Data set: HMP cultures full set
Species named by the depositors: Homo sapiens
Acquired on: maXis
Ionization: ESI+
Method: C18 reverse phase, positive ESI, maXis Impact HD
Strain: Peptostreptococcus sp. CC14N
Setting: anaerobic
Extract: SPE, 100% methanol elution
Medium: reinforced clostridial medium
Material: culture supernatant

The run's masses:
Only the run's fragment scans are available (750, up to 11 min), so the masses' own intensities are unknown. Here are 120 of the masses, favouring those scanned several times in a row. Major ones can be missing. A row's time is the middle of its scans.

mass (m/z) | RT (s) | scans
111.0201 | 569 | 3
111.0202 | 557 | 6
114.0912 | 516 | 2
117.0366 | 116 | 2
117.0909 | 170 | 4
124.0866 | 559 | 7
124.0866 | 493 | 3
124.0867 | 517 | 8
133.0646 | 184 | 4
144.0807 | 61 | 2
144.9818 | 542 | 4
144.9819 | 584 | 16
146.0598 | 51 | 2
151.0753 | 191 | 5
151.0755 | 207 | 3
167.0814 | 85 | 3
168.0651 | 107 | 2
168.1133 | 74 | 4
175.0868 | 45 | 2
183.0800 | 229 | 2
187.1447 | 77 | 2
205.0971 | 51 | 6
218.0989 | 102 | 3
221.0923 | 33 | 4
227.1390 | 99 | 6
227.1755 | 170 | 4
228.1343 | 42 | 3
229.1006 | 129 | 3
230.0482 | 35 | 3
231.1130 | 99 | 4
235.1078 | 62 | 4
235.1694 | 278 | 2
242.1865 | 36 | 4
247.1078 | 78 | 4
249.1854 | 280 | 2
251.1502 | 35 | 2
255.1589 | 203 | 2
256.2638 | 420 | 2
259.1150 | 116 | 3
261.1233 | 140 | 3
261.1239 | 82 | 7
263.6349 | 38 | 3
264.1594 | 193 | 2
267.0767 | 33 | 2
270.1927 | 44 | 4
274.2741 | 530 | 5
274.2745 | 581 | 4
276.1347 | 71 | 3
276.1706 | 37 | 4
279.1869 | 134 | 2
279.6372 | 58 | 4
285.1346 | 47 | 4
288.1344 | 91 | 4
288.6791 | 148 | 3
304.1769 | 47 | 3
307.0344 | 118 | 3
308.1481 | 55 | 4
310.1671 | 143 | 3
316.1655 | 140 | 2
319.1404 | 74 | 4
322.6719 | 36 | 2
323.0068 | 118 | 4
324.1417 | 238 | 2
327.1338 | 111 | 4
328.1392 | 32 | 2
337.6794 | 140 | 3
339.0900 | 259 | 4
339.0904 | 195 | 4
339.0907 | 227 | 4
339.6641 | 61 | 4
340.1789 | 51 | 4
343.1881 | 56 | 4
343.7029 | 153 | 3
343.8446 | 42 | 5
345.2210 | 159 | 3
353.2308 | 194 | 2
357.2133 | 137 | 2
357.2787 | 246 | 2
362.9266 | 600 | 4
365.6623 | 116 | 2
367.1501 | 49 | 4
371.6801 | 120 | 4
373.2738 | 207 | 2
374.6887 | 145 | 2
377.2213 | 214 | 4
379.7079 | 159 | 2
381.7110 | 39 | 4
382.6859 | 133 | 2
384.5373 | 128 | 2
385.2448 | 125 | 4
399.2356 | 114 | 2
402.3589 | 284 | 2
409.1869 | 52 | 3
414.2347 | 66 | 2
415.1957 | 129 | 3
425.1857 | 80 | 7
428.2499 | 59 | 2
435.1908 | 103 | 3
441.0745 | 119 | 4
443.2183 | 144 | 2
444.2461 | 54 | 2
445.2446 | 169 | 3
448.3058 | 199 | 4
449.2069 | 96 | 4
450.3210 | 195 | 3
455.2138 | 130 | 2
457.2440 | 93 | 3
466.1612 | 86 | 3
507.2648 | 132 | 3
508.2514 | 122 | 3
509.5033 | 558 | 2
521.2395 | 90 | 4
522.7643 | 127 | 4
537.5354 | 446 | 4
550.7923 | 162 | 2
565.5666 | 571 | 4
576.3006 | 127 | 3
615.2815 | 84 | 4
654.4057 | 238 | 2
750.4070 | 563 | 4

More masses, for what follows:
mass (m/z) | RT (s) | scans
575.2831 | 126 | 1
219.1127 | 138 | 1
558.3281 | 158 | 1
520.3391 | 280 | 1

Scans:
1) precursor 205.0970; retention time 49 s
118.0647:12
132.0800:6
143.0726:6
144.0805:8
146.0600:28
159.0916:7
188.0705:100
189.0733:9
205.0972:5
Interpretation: C11H12N2O2, seen as [M+H]+. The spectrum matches Tryptophan, NC(Cc1c[nH]c2ccccc12)C(=O)O (MSI level 2). The isomer O=C(O)CNCc1c[nH]c2ccccc12 fits about as well.
Peaks:
m/z 118.0647 C8H8N+ (loss of C3H5NO2)
m/z 132.0800 C9H10N+ (loss of C2H3NO2)
m/z 144.0805 C10H10N+ (loss of CH3NO2)
m/z 146.0600 C9H8NO+ (loss of C2H5NO)
m/z 159.0916 C10H11N2+ (loss of CH2O2)
m/z 188.0705 C11H10NO2+ (loss of NH3)
m/z 205.0972 C11H13N2O2+ (precursor)

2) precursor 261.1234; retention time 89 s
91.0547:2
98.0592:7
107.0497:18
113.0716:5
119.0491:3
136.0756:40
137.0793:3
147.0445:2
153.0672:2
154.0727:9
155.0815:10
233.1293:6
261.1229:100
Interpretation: [M+H]+ of C14H16N2O3. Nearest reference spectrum cyclo(tyrosyl-prolyl), O=C1C(Cc2ccc(O)cc2)N=C(O)C2CCCN12; the fit is partial, so an isomer is as likely.
Peaks:
m/z 91.0547 C7H7+
m/z 98.0592 C5H8NO+
m/z 107.0497 C7H7O+
m/z 113.0716 C5H9N2O+
m/z 119.0491 C8H7O+
m/z 136.0756 C8H10NO+
m/z 147.0445 C9H7O2+
m/z 154.0727 C7H10N2O2+•
m/z 155.0815 C7H11N2O2+
m/z 233.1293 C13H17N2O2+ (loss of CO)
m/z 261.1229 C14H17N2O3+ (precursor)

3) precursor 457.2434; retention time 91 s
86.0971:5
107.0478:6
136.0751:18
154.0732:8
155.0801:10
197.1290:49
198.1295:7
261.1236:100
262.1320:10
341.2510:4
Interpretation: [M+H]+ of C24H32N4O5; a weak lead is Mabetailiamide, CC(C)C1NC(=O)C2CCCN2C(=O)C(Cc2ccc(O)cc2)NC(=O)C2CCCN2C1=O or something close to it. Confidence 0.58. Class: Carboxylic acids and derivatives.
Peaks:
m/z 86.0971 C5H12N+
m/z 136.0751 C8H10NO+
m/z 155.0801 C7H11N2O2+
m/z 197.1290 C10H17N2O2+
m/z 261.1236 C14H17N2O3+
m/z 262.1320 C17H16N3+

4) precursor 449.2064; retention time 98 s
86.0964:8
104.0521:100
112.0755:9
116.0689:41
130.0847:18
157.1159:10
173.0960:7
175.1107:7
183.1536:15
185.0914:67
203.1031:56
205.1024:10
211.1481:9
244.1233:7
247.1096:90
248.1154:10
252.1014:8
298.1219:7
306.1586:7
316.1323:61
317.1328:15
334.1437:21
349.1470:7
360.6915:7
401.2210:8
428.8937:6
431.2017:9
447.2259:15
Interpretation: Likely CSCCC(NC(=O)C(NC(=O)C(N)C(C)O)C(C)O)C(=O)N1CCCC1C(=O)O or a close isomer (C18H32N4O7S, [M+H]+). Confidence 0.75. Class: Carboxylic acids and derivatives.
Peaks:
m/z 86.0964 C5H12N+
m/z 104.0521 C4H10NS+
m/z 112.0755 C6H10NO+
m/z 173.0960 C12H13O+
m/z 175.1107 C12H15O+
m/z 185.0914 C8H13N2O3+
m/z 203.1031 C8H15N2O4+
m/z 211.1481 C16H19+
m/z 247.1096 C10H19N2O3S+
m/z 298.1219 C13H20N3O3S+
m/z 316.1323 C13H22N3O4S+

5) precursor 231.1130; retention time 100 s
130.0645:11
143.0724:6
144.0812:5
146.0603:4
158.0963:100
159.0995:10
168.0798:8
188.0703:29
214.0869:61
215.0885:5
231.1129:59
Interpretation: Putatively Tetrahydroharman-3-carboxylic acid (C13H14N2O2, [M+H]+): C1c2c([nH]c3ccccc23)C(C)NC1C(=O)O.
Peaks:
m/z 130.0645 C9H8N+ indolylmethyl (quinolinium)
m/z 144.0812 C10H10N+ (loss of C3H5NO2)
m/z 146.0603 C9H8NO+ (loss of C4H7NO)
m/z 158.0963 C11H12N+ (loss of C2H3NO2)
m/z 168.0798 C12H10N+ (loss of CH5NO2)
m/z 188.0703 C11H10NO2+ (loss of C2H5N)
m/z 214.0869 C13H12NO2+ (loss of NH3)
m/z 231.1129 C13H15N2O2+ (precursor)

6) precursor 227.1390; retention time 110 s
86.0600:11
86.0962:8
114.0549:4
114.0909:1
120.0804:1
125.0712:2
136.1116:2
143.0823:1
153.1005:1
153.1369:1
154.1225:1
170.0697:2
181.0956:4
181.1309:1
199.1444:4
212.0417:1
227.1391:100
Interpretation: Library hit: cyclo(L-Leu-L-4-Hyp); C11H18N2O3; [M+H]+; CC(C)CC1NC(=O)C2CC(O)CN2C1=O. A positional isomer or stereoisomer could give the same spectrum.
Peaks:
m/z 86.0600 C4H8NO+
m/z 86.0962 C5H12N+
m/z 114.0549 C5H8NO2+
m/z 114.0909 C6H12NO+
m/z 136.1116 C9H14N+ (loss of C2H5NO3)
m/z 143.0823 C6H11N2O2+ (loss of C5H8O)
m/z 199.1444 C10H19N2O2+ (loss of CO)
m/z 227.1391 C11H19N2O3+ (precursor)

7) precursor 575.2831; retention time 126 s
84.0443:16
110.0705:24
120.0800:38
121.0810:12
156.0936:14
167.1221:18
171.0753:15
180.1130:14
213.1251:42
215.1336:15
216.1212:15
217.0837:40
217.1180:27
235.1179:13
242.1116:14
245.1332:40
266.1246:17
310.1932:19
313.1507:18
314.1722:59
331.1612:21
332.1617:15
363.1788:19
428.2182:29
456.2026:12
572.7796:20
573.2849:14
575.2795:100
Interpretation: [M+H]+ of C27H38N6O8; a weak lead is NC(=O)CCC(NC(=O)C1CCCN1C(=O)C1CCCN1C(=O)C(N)Cc1ccccc1)C(=O)NC(CO)C(=O)O or something close to it. A better scan would help confirm this. Confidence 0.70.
Peaks:
m/z 84.0443 C4H6NO+
m/z 110.0705 C5H8N3+
m/z 120.0800 C8H10N+
m/z 156.0936 C12H12+•
m/z 171.0753 C7H11N2O3+
m/z 180.1130 C9H14N3O+
m/z 213.1251 C13H15N3+•
m/z 217.0837 C9H9N6O+
m/z 313.1507 C13H21N4O5+
m/z 331.1612 C13H23N4O6+
m/z 428.2182 C23H30N3O5+
m/z 575.2795 C27H39N6O8+ (precursor)

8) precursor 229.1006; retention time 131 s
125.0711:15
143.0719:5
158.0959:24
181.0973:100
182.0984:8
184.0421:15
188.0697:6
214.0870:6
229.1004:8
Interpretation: [M+H]+ of C10H16N2O2S; a weak lead is cyclo(methionylpropyl), CSCCC1NC(=O)C2CCCN2C1=O or something close to it. Confidence 0.62.
Peaks:
m/z 125.0711 C6H9N2O+
m/z 181.0973 C9H13N2O2+ (loss of CH4S)
m/z 184.0421 C8H10NO2S+ (loss of C2H7N)
m/z 229.1004 C10H17N2O2S+ (precursor)

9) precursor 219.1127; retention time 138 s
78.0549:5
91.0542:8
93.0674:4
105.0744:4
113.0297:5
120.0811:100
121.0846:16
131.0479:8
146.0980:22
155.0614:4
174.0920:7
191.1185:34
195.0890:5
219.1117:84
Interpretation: [M+H]+ of C12H14N2O2; a weak lead is Cyclo(L-Phe-Ala), CC1NC(=O)C(Cc2ccccc2)NC1=O or something close to it. Confidence 0.50.
Peaks:
m/z 78.0549 C2H8NO2+
m/z 91.0542 C7H7+
m/z 120.0811 C8H10N+ (loss of C4H5NO2)
m/z 131.0479 C9H7O+ (loss of C3H8N2O)
m/z 174.0920 C11H12NO+ (loss of CH3NO)
m/z 191.1185 C11H15N2O+ (loss of CO)
m/z 219.1117 C12H15N2O2+ (precursor)

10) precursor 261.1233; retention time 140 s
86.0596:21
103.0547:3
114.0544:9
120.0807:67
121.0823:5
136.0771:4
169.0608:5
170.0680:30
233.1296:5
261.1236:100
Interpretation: Level 3: C14H16N2O3 | [M+H]+ | cyclo(Phe-4-Hyp) or isomer | O=C1NC(Cc2ccccc2)C(=O)N2CC(O)CC12.
Peaks:
m/z 103.0547 C8H7+
m/z 114.0544 C5H8NO2+
m/z 120.0807 C8H10N+
m/z 170.0680 C7H10N2O3+•
m/z 233.1296 C13H17N2O2+ (loss of CO)
m/z 261.1236 C14H17N2O3+ (precursor)

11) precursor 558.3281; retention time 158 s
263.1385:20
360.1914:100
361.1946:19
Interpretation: Likely CC(C)C(N)C(=O)NC(C(=O)N1CCCC1C(=O)N1CCCC1C(=O)NC(Cc1ccccc1)C(=O)O)C(C)C or a close isomer (C29H43N5O6, [M+H]+). Confidence 0.78.
Peaks:
m/z 263.1385 C14H19N2O3+
m/z 360.1914 C19H26N3O4+

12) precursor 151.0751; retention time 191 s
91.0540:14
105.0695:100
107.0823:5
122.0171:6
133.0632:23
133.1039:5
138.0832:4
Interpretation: Ion C9H11O2+, likely [M+H]+ of C9H10O2; structure open. Confidence 0.94.
Ranked candidates for C9H10O2 [M+H]+:
12% 3,5-dimethylbenzoic acid, Cc1cc(C)cc(C(=O)O)c1
5% 3,4-Dimethylbenzoic acid, Cc1ccc(C(=O)O)cc1C
4% 2,4-dimethylbenzoic acid, Cc1ccc(C(=O)O)c(C)c1
79% something else
Peaks:
m/z 91.0540 C7H7+ (loss of C2H4O2)
m/z 105.0695 C8H9+ (loss of CH2O2)

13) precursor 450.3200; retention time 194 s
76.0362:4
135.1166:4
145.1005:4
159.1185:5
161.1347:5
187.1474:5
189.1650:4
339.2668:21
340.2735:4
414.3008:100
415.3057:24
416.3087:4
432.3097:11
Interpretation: Formula C26H43NO5, ion [M+H]+. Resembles Glycoursodeoxycholic acid (CC(CCC(=O)NCC(=O)O)C1CCC2C3C(O)CC4CC(O)CCC4(C)C3CCC12C) but not peak for peak; possibly an isomer. The spectrum does not separate it from glycodeoxycholic acid (CC(CCC(=O)NCC(=O)O)C1CCC2C3CCC4CC(O)CCC4(C)C3CC(O)C12C).
Peaks:
m/z 135.1166 C10H15+
m/z 187.1474 C14H19+
m/z 339.2668 C24H35O+
m/z 414.3008 C26H40NO3+ (loss of 2 H2O)
m/z 432.3097 C26H42NO4+ (loss of H2O)

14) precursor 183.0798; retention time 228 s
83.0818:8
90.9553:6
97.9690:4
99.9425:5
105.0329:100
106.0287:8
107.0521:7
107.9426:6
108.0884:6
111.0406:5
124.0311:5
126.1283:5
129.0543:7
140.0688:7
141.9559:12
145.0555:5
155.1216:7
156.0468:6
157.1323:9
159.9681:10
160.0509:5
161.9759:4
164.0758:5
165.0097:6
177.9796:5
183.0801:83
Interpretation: [M+H]+ of C13H10O; best candidate, uncertain: Benzophenone, O=C(c1ccccc1)c1ccccc1. Confidence 0.57.
Ranked candidates for C13H10O [M+H]+:
57% Benzophenone, O=C(c1ccccc1)c1ccccc1
43% something else
Peaks:
m/z 105.0329 C7H5O+ (loss of C6H6)
m/z 183.0801 C13H11O+ (precursor)

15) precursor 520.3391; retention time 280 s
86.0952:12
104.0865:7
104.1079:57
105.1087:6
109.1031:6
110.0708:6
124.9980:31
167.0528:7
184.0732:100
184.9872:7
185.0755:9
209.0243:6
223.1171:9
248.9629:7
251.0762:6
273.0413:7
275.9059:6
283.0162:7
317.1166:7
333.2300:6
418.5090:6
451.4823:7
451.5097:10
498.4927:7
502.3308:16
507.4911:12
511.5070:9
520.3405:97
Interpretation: Lipid: LPC 18:2 (C26H50NO7P, [M+H]+).
Peaks:
m/z 86.0952 C5H12N+
m/z 104.1079 C5H14NO+
m/z 184.0732 C5H15NO4P+
m/z 502.3308 C26H49NO6P+ (loss of H2O)
m/z 520.3405 C26H51NO7P+ (precursor)

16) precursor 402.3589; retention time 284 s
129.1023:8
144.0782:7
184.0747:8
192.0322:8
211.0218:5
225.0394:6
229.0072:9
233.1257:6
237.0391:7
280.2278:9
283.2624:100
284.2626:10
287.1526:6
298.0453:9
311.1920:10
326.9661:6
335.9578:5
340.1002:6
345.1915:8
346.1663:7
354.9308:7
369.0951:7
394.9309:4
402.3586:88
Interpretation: [M]+ of C23H48NO4; a weak lead is 2-hexadecanoyloxyethyl-bis(2-hydroxyethyl)-methylazanium, CCCCCCCCCCCCCCCC(=O)OCC[N+](C)(CCO)CCO or something close to it. A better scan would help confirm this. Confidence 0.64.
Peaks:
m/z 283.2624 C18H35O2+
m/z 402.3586 C23H48NO4+ (precursor)

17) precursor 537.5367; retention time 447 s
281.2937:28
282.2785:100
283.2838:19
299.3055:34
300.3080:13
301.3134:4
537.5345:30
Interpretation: [M+H]+ of C34H68N2O2; a weak lead is N-[2-(hexadecanoylamino)ethyl]hexadecanamide, CCCCCCCCCCCCCCCC(=O)NCCNC(=O)CCCCCCCCCCCCCCC or something close to it. Confidence 0.66.
Peaks:
m/z 281.2937 C18H37N2+
m/z 282.2785 C18H36NO+
m/z 299.3055 C18H39N2O+
m/z 537.5345 C34H69N2O2+ (precursor)

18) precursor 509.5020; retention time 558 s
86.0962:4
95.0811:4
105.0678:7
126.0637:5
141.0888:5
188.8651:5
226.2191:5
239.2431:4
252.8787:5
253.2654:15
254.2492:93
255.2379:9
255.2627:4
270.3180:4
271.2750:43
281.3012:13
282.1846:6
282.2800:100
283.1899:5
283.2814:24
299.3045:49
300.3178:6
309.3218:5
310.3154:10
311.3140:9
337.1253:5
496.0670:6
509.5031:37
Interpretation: [M+H]+ of C32H64N2O2; a weak lead is N-[2-(tetradecanoylamino)ethyl]hexadecanamide, CCCCCCCCCCCCCCCC(=O)NCCNC(=O)CCCCCCCCCCCCC or something close to it. Confidence 0.69.
Peaks:
m/z 86.0962 C5H12N+
m/z 254.2492 C16H32NO+
m/z 271.2750 C16H35N2O+
m/z 282.2800 C18H36NO+
m/z 299.3045 C18H39N2O+
m/z 509.5031 C32H65N2O2+ (precursor)

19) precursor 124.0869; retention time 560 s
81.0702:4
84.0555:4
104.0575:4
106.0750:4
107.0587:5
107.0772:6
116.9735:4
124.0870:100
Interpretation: Ion C6H10N3+, likely [M+H]+ of C6H9N3; structure open.

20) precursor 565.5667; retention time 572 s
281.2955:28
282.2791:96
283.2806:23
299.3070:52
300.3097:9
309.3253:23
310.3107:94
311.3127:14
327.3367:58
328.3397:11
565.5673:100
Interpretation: Likely N-[2-(hexadecanoylamino)ethyl]octadecanamide, CCCCCCCCCCCCCCCCCC(=O)NCCNC(=O)CCCCCCCCCCCCCCC or a close isomer (C36H72N2O2, [M+H]+). Confidence 0.73.
Peaks:
m/z 281.2955 C18H37N2+
m/z 282.2791 C18H36NO+
m/z 299.3070 C18H39N2O+
m/z 309.3253 C20H41N2+
m/z 310.3107 C20H40NO+
m/z 327.3367 C20H43N2O+
m/z 565.5673 C36H73N2O2+ (precursor)

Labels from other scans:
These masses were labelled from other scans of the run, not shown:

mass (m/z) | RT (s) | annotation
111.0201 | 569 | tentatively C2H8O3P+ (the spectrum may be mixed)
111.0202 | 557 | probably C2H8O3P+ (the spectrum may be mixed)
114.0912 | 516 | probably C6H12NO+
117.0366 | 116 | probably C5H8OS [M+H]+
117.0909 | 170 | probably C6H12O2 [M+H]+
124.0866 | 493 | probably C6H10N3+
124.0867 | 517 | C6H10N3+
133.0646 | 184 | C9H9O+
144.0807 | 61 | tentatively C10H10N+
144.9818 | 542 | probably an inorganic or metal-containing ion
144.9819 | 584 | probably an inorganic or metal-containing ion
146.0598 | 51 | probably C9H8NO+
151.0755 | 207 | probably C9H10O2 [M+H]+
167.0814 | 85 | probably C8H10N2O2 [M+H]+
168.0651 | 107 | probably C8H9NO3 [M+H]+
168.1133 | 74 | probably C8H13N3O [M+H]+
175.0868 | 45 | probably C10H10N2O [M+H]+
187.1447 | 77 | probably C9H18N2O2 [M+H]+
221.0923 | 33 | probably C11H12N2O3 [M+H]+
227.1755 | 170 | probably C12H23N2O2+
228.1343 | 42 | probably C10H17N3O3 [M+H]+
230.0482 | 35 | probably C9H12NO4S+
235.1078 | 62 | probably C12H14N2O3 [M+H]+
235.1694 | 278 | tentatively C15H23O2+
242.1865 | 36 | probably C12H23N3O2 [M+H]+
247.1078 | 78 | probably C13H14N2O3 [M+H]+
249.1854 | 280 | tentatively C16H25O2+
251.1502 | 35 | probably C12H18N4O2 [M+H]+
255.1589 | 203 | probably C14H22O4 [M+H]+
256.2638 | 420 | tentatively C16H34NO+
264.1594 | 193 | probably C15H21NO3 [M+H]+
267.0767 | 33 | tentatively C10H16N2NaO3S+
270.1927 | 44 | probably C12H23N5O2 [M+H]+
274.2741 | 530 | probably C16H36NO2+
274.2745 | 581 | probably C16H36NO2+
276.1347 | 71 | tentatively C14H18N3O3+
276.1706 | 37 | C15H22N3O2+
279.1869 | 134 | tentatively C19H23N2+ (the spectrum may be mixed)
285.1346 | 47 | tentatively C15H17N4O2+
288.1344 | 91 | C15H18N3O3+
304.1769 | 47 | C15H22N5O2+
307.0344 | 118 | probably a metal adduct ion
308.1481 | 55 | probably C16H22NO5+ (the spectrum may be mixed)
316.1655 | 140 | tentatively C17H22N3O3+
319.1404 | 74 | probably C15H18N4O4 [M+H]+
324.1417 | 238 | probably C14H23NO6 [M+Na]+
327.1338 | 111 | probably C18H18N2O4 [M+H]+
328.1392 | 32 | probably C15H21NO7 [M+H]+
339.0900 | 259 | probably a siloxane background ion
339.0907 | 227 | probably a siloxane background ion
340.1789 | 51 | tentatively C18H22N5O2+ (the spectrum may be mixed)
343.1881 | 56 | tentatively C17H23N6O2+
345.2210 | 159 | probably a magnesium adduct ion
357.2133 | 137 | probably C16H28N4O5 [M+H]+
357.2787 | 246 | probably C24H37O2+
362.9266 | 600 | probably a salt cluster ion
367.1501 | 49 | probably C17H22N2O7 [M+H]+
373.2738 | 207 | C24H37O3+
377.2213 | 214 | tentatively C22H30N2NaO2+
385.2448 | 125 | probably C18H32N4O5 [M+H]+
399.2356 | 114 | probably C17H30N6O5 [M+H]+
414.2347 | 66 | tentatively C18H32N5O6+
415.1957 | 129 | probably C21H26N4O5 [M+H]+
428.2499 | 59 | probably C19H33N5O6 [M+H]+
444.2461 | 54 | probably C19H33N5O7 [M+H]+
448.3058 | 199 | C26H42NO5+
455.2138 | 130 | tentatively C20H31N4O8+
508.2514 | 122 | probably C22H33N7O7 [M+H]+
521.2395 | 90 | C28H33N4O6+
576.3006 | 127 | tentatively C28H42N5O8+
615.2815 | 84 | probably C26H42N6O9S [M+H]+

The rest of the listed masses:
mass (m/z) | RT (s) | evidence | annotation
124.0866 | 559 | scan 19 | probably C6H9N3 [M+H]+
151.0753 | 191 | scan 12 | probably C9H10O2 [M+H]+
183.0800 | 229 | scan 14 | tentatively Benzophenone, C13H10O [M+H]+, usually a lab contaminant
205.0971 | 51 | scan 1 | putatively Tryptophan or an isomer, C11H12N2O2 [M+H]+
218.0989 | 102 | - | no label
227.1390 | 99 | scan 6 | putatively cyclo(L-Leu-L-4-Hyp) or an isomer, C11H18N2O3 [M+H]+
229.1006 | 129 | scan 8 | tentatively cyclo(methionylpropyl) or an isomer, C10H16N2O2S [M+H]+
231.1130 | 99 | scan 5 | putatively Tetrahydroharman-3-carboxylic acid, C13H14N2O2 [M+H]+
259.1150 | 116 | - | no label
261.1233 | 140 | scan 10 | tentatively cyclo(Phe-4-Hyp) or an isomer, C14H16N2O3 [M+H]+
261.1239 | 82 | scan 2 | tentatively cyclo(tyrosyl-prolyl) or an isomer, C14H16N2O3 [M+H]+
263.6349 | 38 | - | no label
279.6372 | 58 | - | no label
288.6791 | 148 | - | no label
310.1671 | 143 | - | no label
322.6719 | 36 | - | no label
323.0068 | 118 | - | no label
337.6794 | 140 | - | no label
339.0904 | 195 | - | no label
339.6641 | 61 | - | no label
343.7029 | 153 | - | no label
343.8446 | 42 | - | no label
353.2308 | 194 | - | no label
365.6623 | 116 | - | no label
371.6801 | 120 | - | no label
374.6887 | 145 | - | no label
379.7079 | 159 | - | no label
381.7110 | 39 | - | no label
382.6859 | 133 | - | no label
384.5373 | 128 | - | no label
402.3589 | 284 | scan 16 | tentatively 2-hexadecanoyloxyethyl-bis(2-hydroxyethyl)-methylazanium or an isomer, C23H48NO4 [M]+, usually a lab contaminant
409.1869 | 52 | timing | probably [2M+H]+ of the molecule that gives 205.0971 (putatively Tryptophan or an isomer)
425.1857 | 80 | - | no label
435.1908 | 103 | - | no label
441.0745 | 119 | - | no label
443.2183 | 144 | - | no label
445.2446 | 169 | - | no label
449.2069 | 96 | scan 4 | likely CSCCC(NC(=O)C(NC(=O)C(N)C(C)O)C(C)O)C(=O)N1CCCC1C(=O)O or an isomer, C18H32N4O7S [M+H]+
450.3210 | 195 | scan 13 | tentatively Glycoursodeoxycholic acid or an isomer, C26H43NO5 [M+H]+
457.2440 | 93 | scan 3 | tentatively Mabetailiamide or an isomer, C24H32N4O5 [M+H]+
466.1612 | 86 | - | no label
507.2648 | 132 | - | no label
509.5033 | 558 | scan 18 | tentatively N-[2-(tetradecanoylamino)ethyl]hexadecanamide or an isomer, C32H64N2O2 [M+H]+, usually a lab contaminant
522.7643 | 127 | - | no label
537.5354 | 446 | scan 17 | tentatively N-[2-(hexadecanoylamino)ethyl]hexadecanamide or an isomer, C34H68N2O2 [M+H]+, usually a lab contaminant
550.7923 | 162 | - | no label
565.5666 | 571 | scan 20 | likely N-[2-(hexadecanoylamino)ethyl]octadecanamide or an isomer, C36H72N2O2 [M+H]+, usually a lab contaminant
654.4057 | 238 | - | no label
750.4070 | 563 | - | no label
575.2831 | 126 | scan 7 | tentatively NC(=O)CCC(NC(=O)C1CCCN1C(=O)C1CCCN1C(=O)C(N)Cc1ccccc1)C(=O)NC(CO)C(=O)O or an isomer, C27H38N6O8 [M+H]+
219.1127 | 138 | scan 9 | tentatively Cyclo(L-Phe-Ala) or an isomer, C12H14N2O2 [M+H]+
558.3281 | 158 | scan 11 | likely CC(C)C(N)C(=O)NC(C(=O)N1CCCC1C(=O)N1CCCC1C(=O)NC(Cc1ccccc1)C(=O)O)C(C)C or an isomer, C29H43N5O6 [M+H]+
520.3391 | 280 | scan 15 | LPC 18:2, C26H50NO7P [M+H]+

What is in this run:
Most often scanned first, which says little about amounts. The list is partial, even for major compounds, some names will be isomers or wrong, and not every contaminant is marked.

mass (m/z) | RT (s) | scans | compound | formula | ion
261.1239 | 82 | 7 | tentatively cyclo(tyrosyl-prolyl) or an isomer | C14H16N2O3 | [M+H]+
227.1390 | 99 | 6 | putatively cyclo(L-Leu-L-4-Hyp) or an isomer | C11H18N2O3 | [M+H]+
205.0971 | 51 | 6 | putatively Tryptophan or an isomer | C11H12N2O2 | [M+H]+
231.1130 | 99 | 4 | putatively Tetrahydroharman-3-carboxylic acid | C13H14N2O2 | [M+H]+
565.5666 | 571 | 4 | likely N-[2-(hexadecanoylamino)ethyl]octadecanamide or an isomer, usually a lab contaminant | C36H72N2O2 | [M+H]+
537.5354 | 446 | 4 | tentatively N-[2-(hexadecanoylamino)ethyl]hexadecanamide or an isomer, usually a lab contaminant | C34H68N2O2 | [M+H]+
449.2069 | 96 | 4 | likely CSCCC(NC(=O)C(NC(=O)C(N)C(C)O)C(C)O)C(=O)N1CCCC1C(=O)O or an isomer | C18H32N4O7S | [M+H]+
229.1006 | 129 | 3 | tentatively cyclo(methionylpropyl) or an isomer | C10H16N2O2S | [M+H]+
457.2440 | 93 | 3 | tentatively Mabetailiamide or an isomer | C24H32N4O5 | [M+H]+
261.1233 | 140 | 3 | tentatively cyclo(Phe-4-Hyp) or an isomer | C14H16N2O3 | [M+H]+
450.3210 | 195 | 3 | tentatively Glycoursodeoxycholic acid or an isomer | C26H43NO5 | [M+H]+
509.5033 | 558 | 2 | tentatively N-[2-(tetradecanoylamino)ethyl]hexadecanamide or an isomer, usually a lab contaminant | C32H64N2O2 | [M+H]+
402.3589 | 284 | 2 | tentatively 2-hexadecanoyloxyethyl-bis(2-hydroxyethyl)-methylazanium or an isomer, usually a lab contaminant | C23H48NO4 | [M]+
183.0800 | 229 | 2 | tentatively Benzophenone, usually a lab contaminant | C13H10O | [M+H]+
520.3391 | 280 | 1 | LPC 18:2 | C26H50NO7P | [M+H]+
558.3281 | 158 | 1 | likely CC(C)C(N)C(=O)NC(C(=O)N1CCCC1C(=O)N1CCCC1C(=O)NC(Cc1ccccc1)C(=O)O)C(C)C or an isomer | C29H43N5O6 | [M+H]+
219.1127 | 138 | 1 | tentatively Cyclo(L-Phe-Ala) or an isomer | C12H14N2O2 | [M+H]+
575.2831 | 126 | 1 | tentatively NC(=O)CCC(NC(=O)C1CCCN1C(=O)C1CCCN1C(=O)C(N)Cc1ccccc1)C(=O)NC(CO)C(=O)O or an isomer | C27H38N6O8 | [M+H]+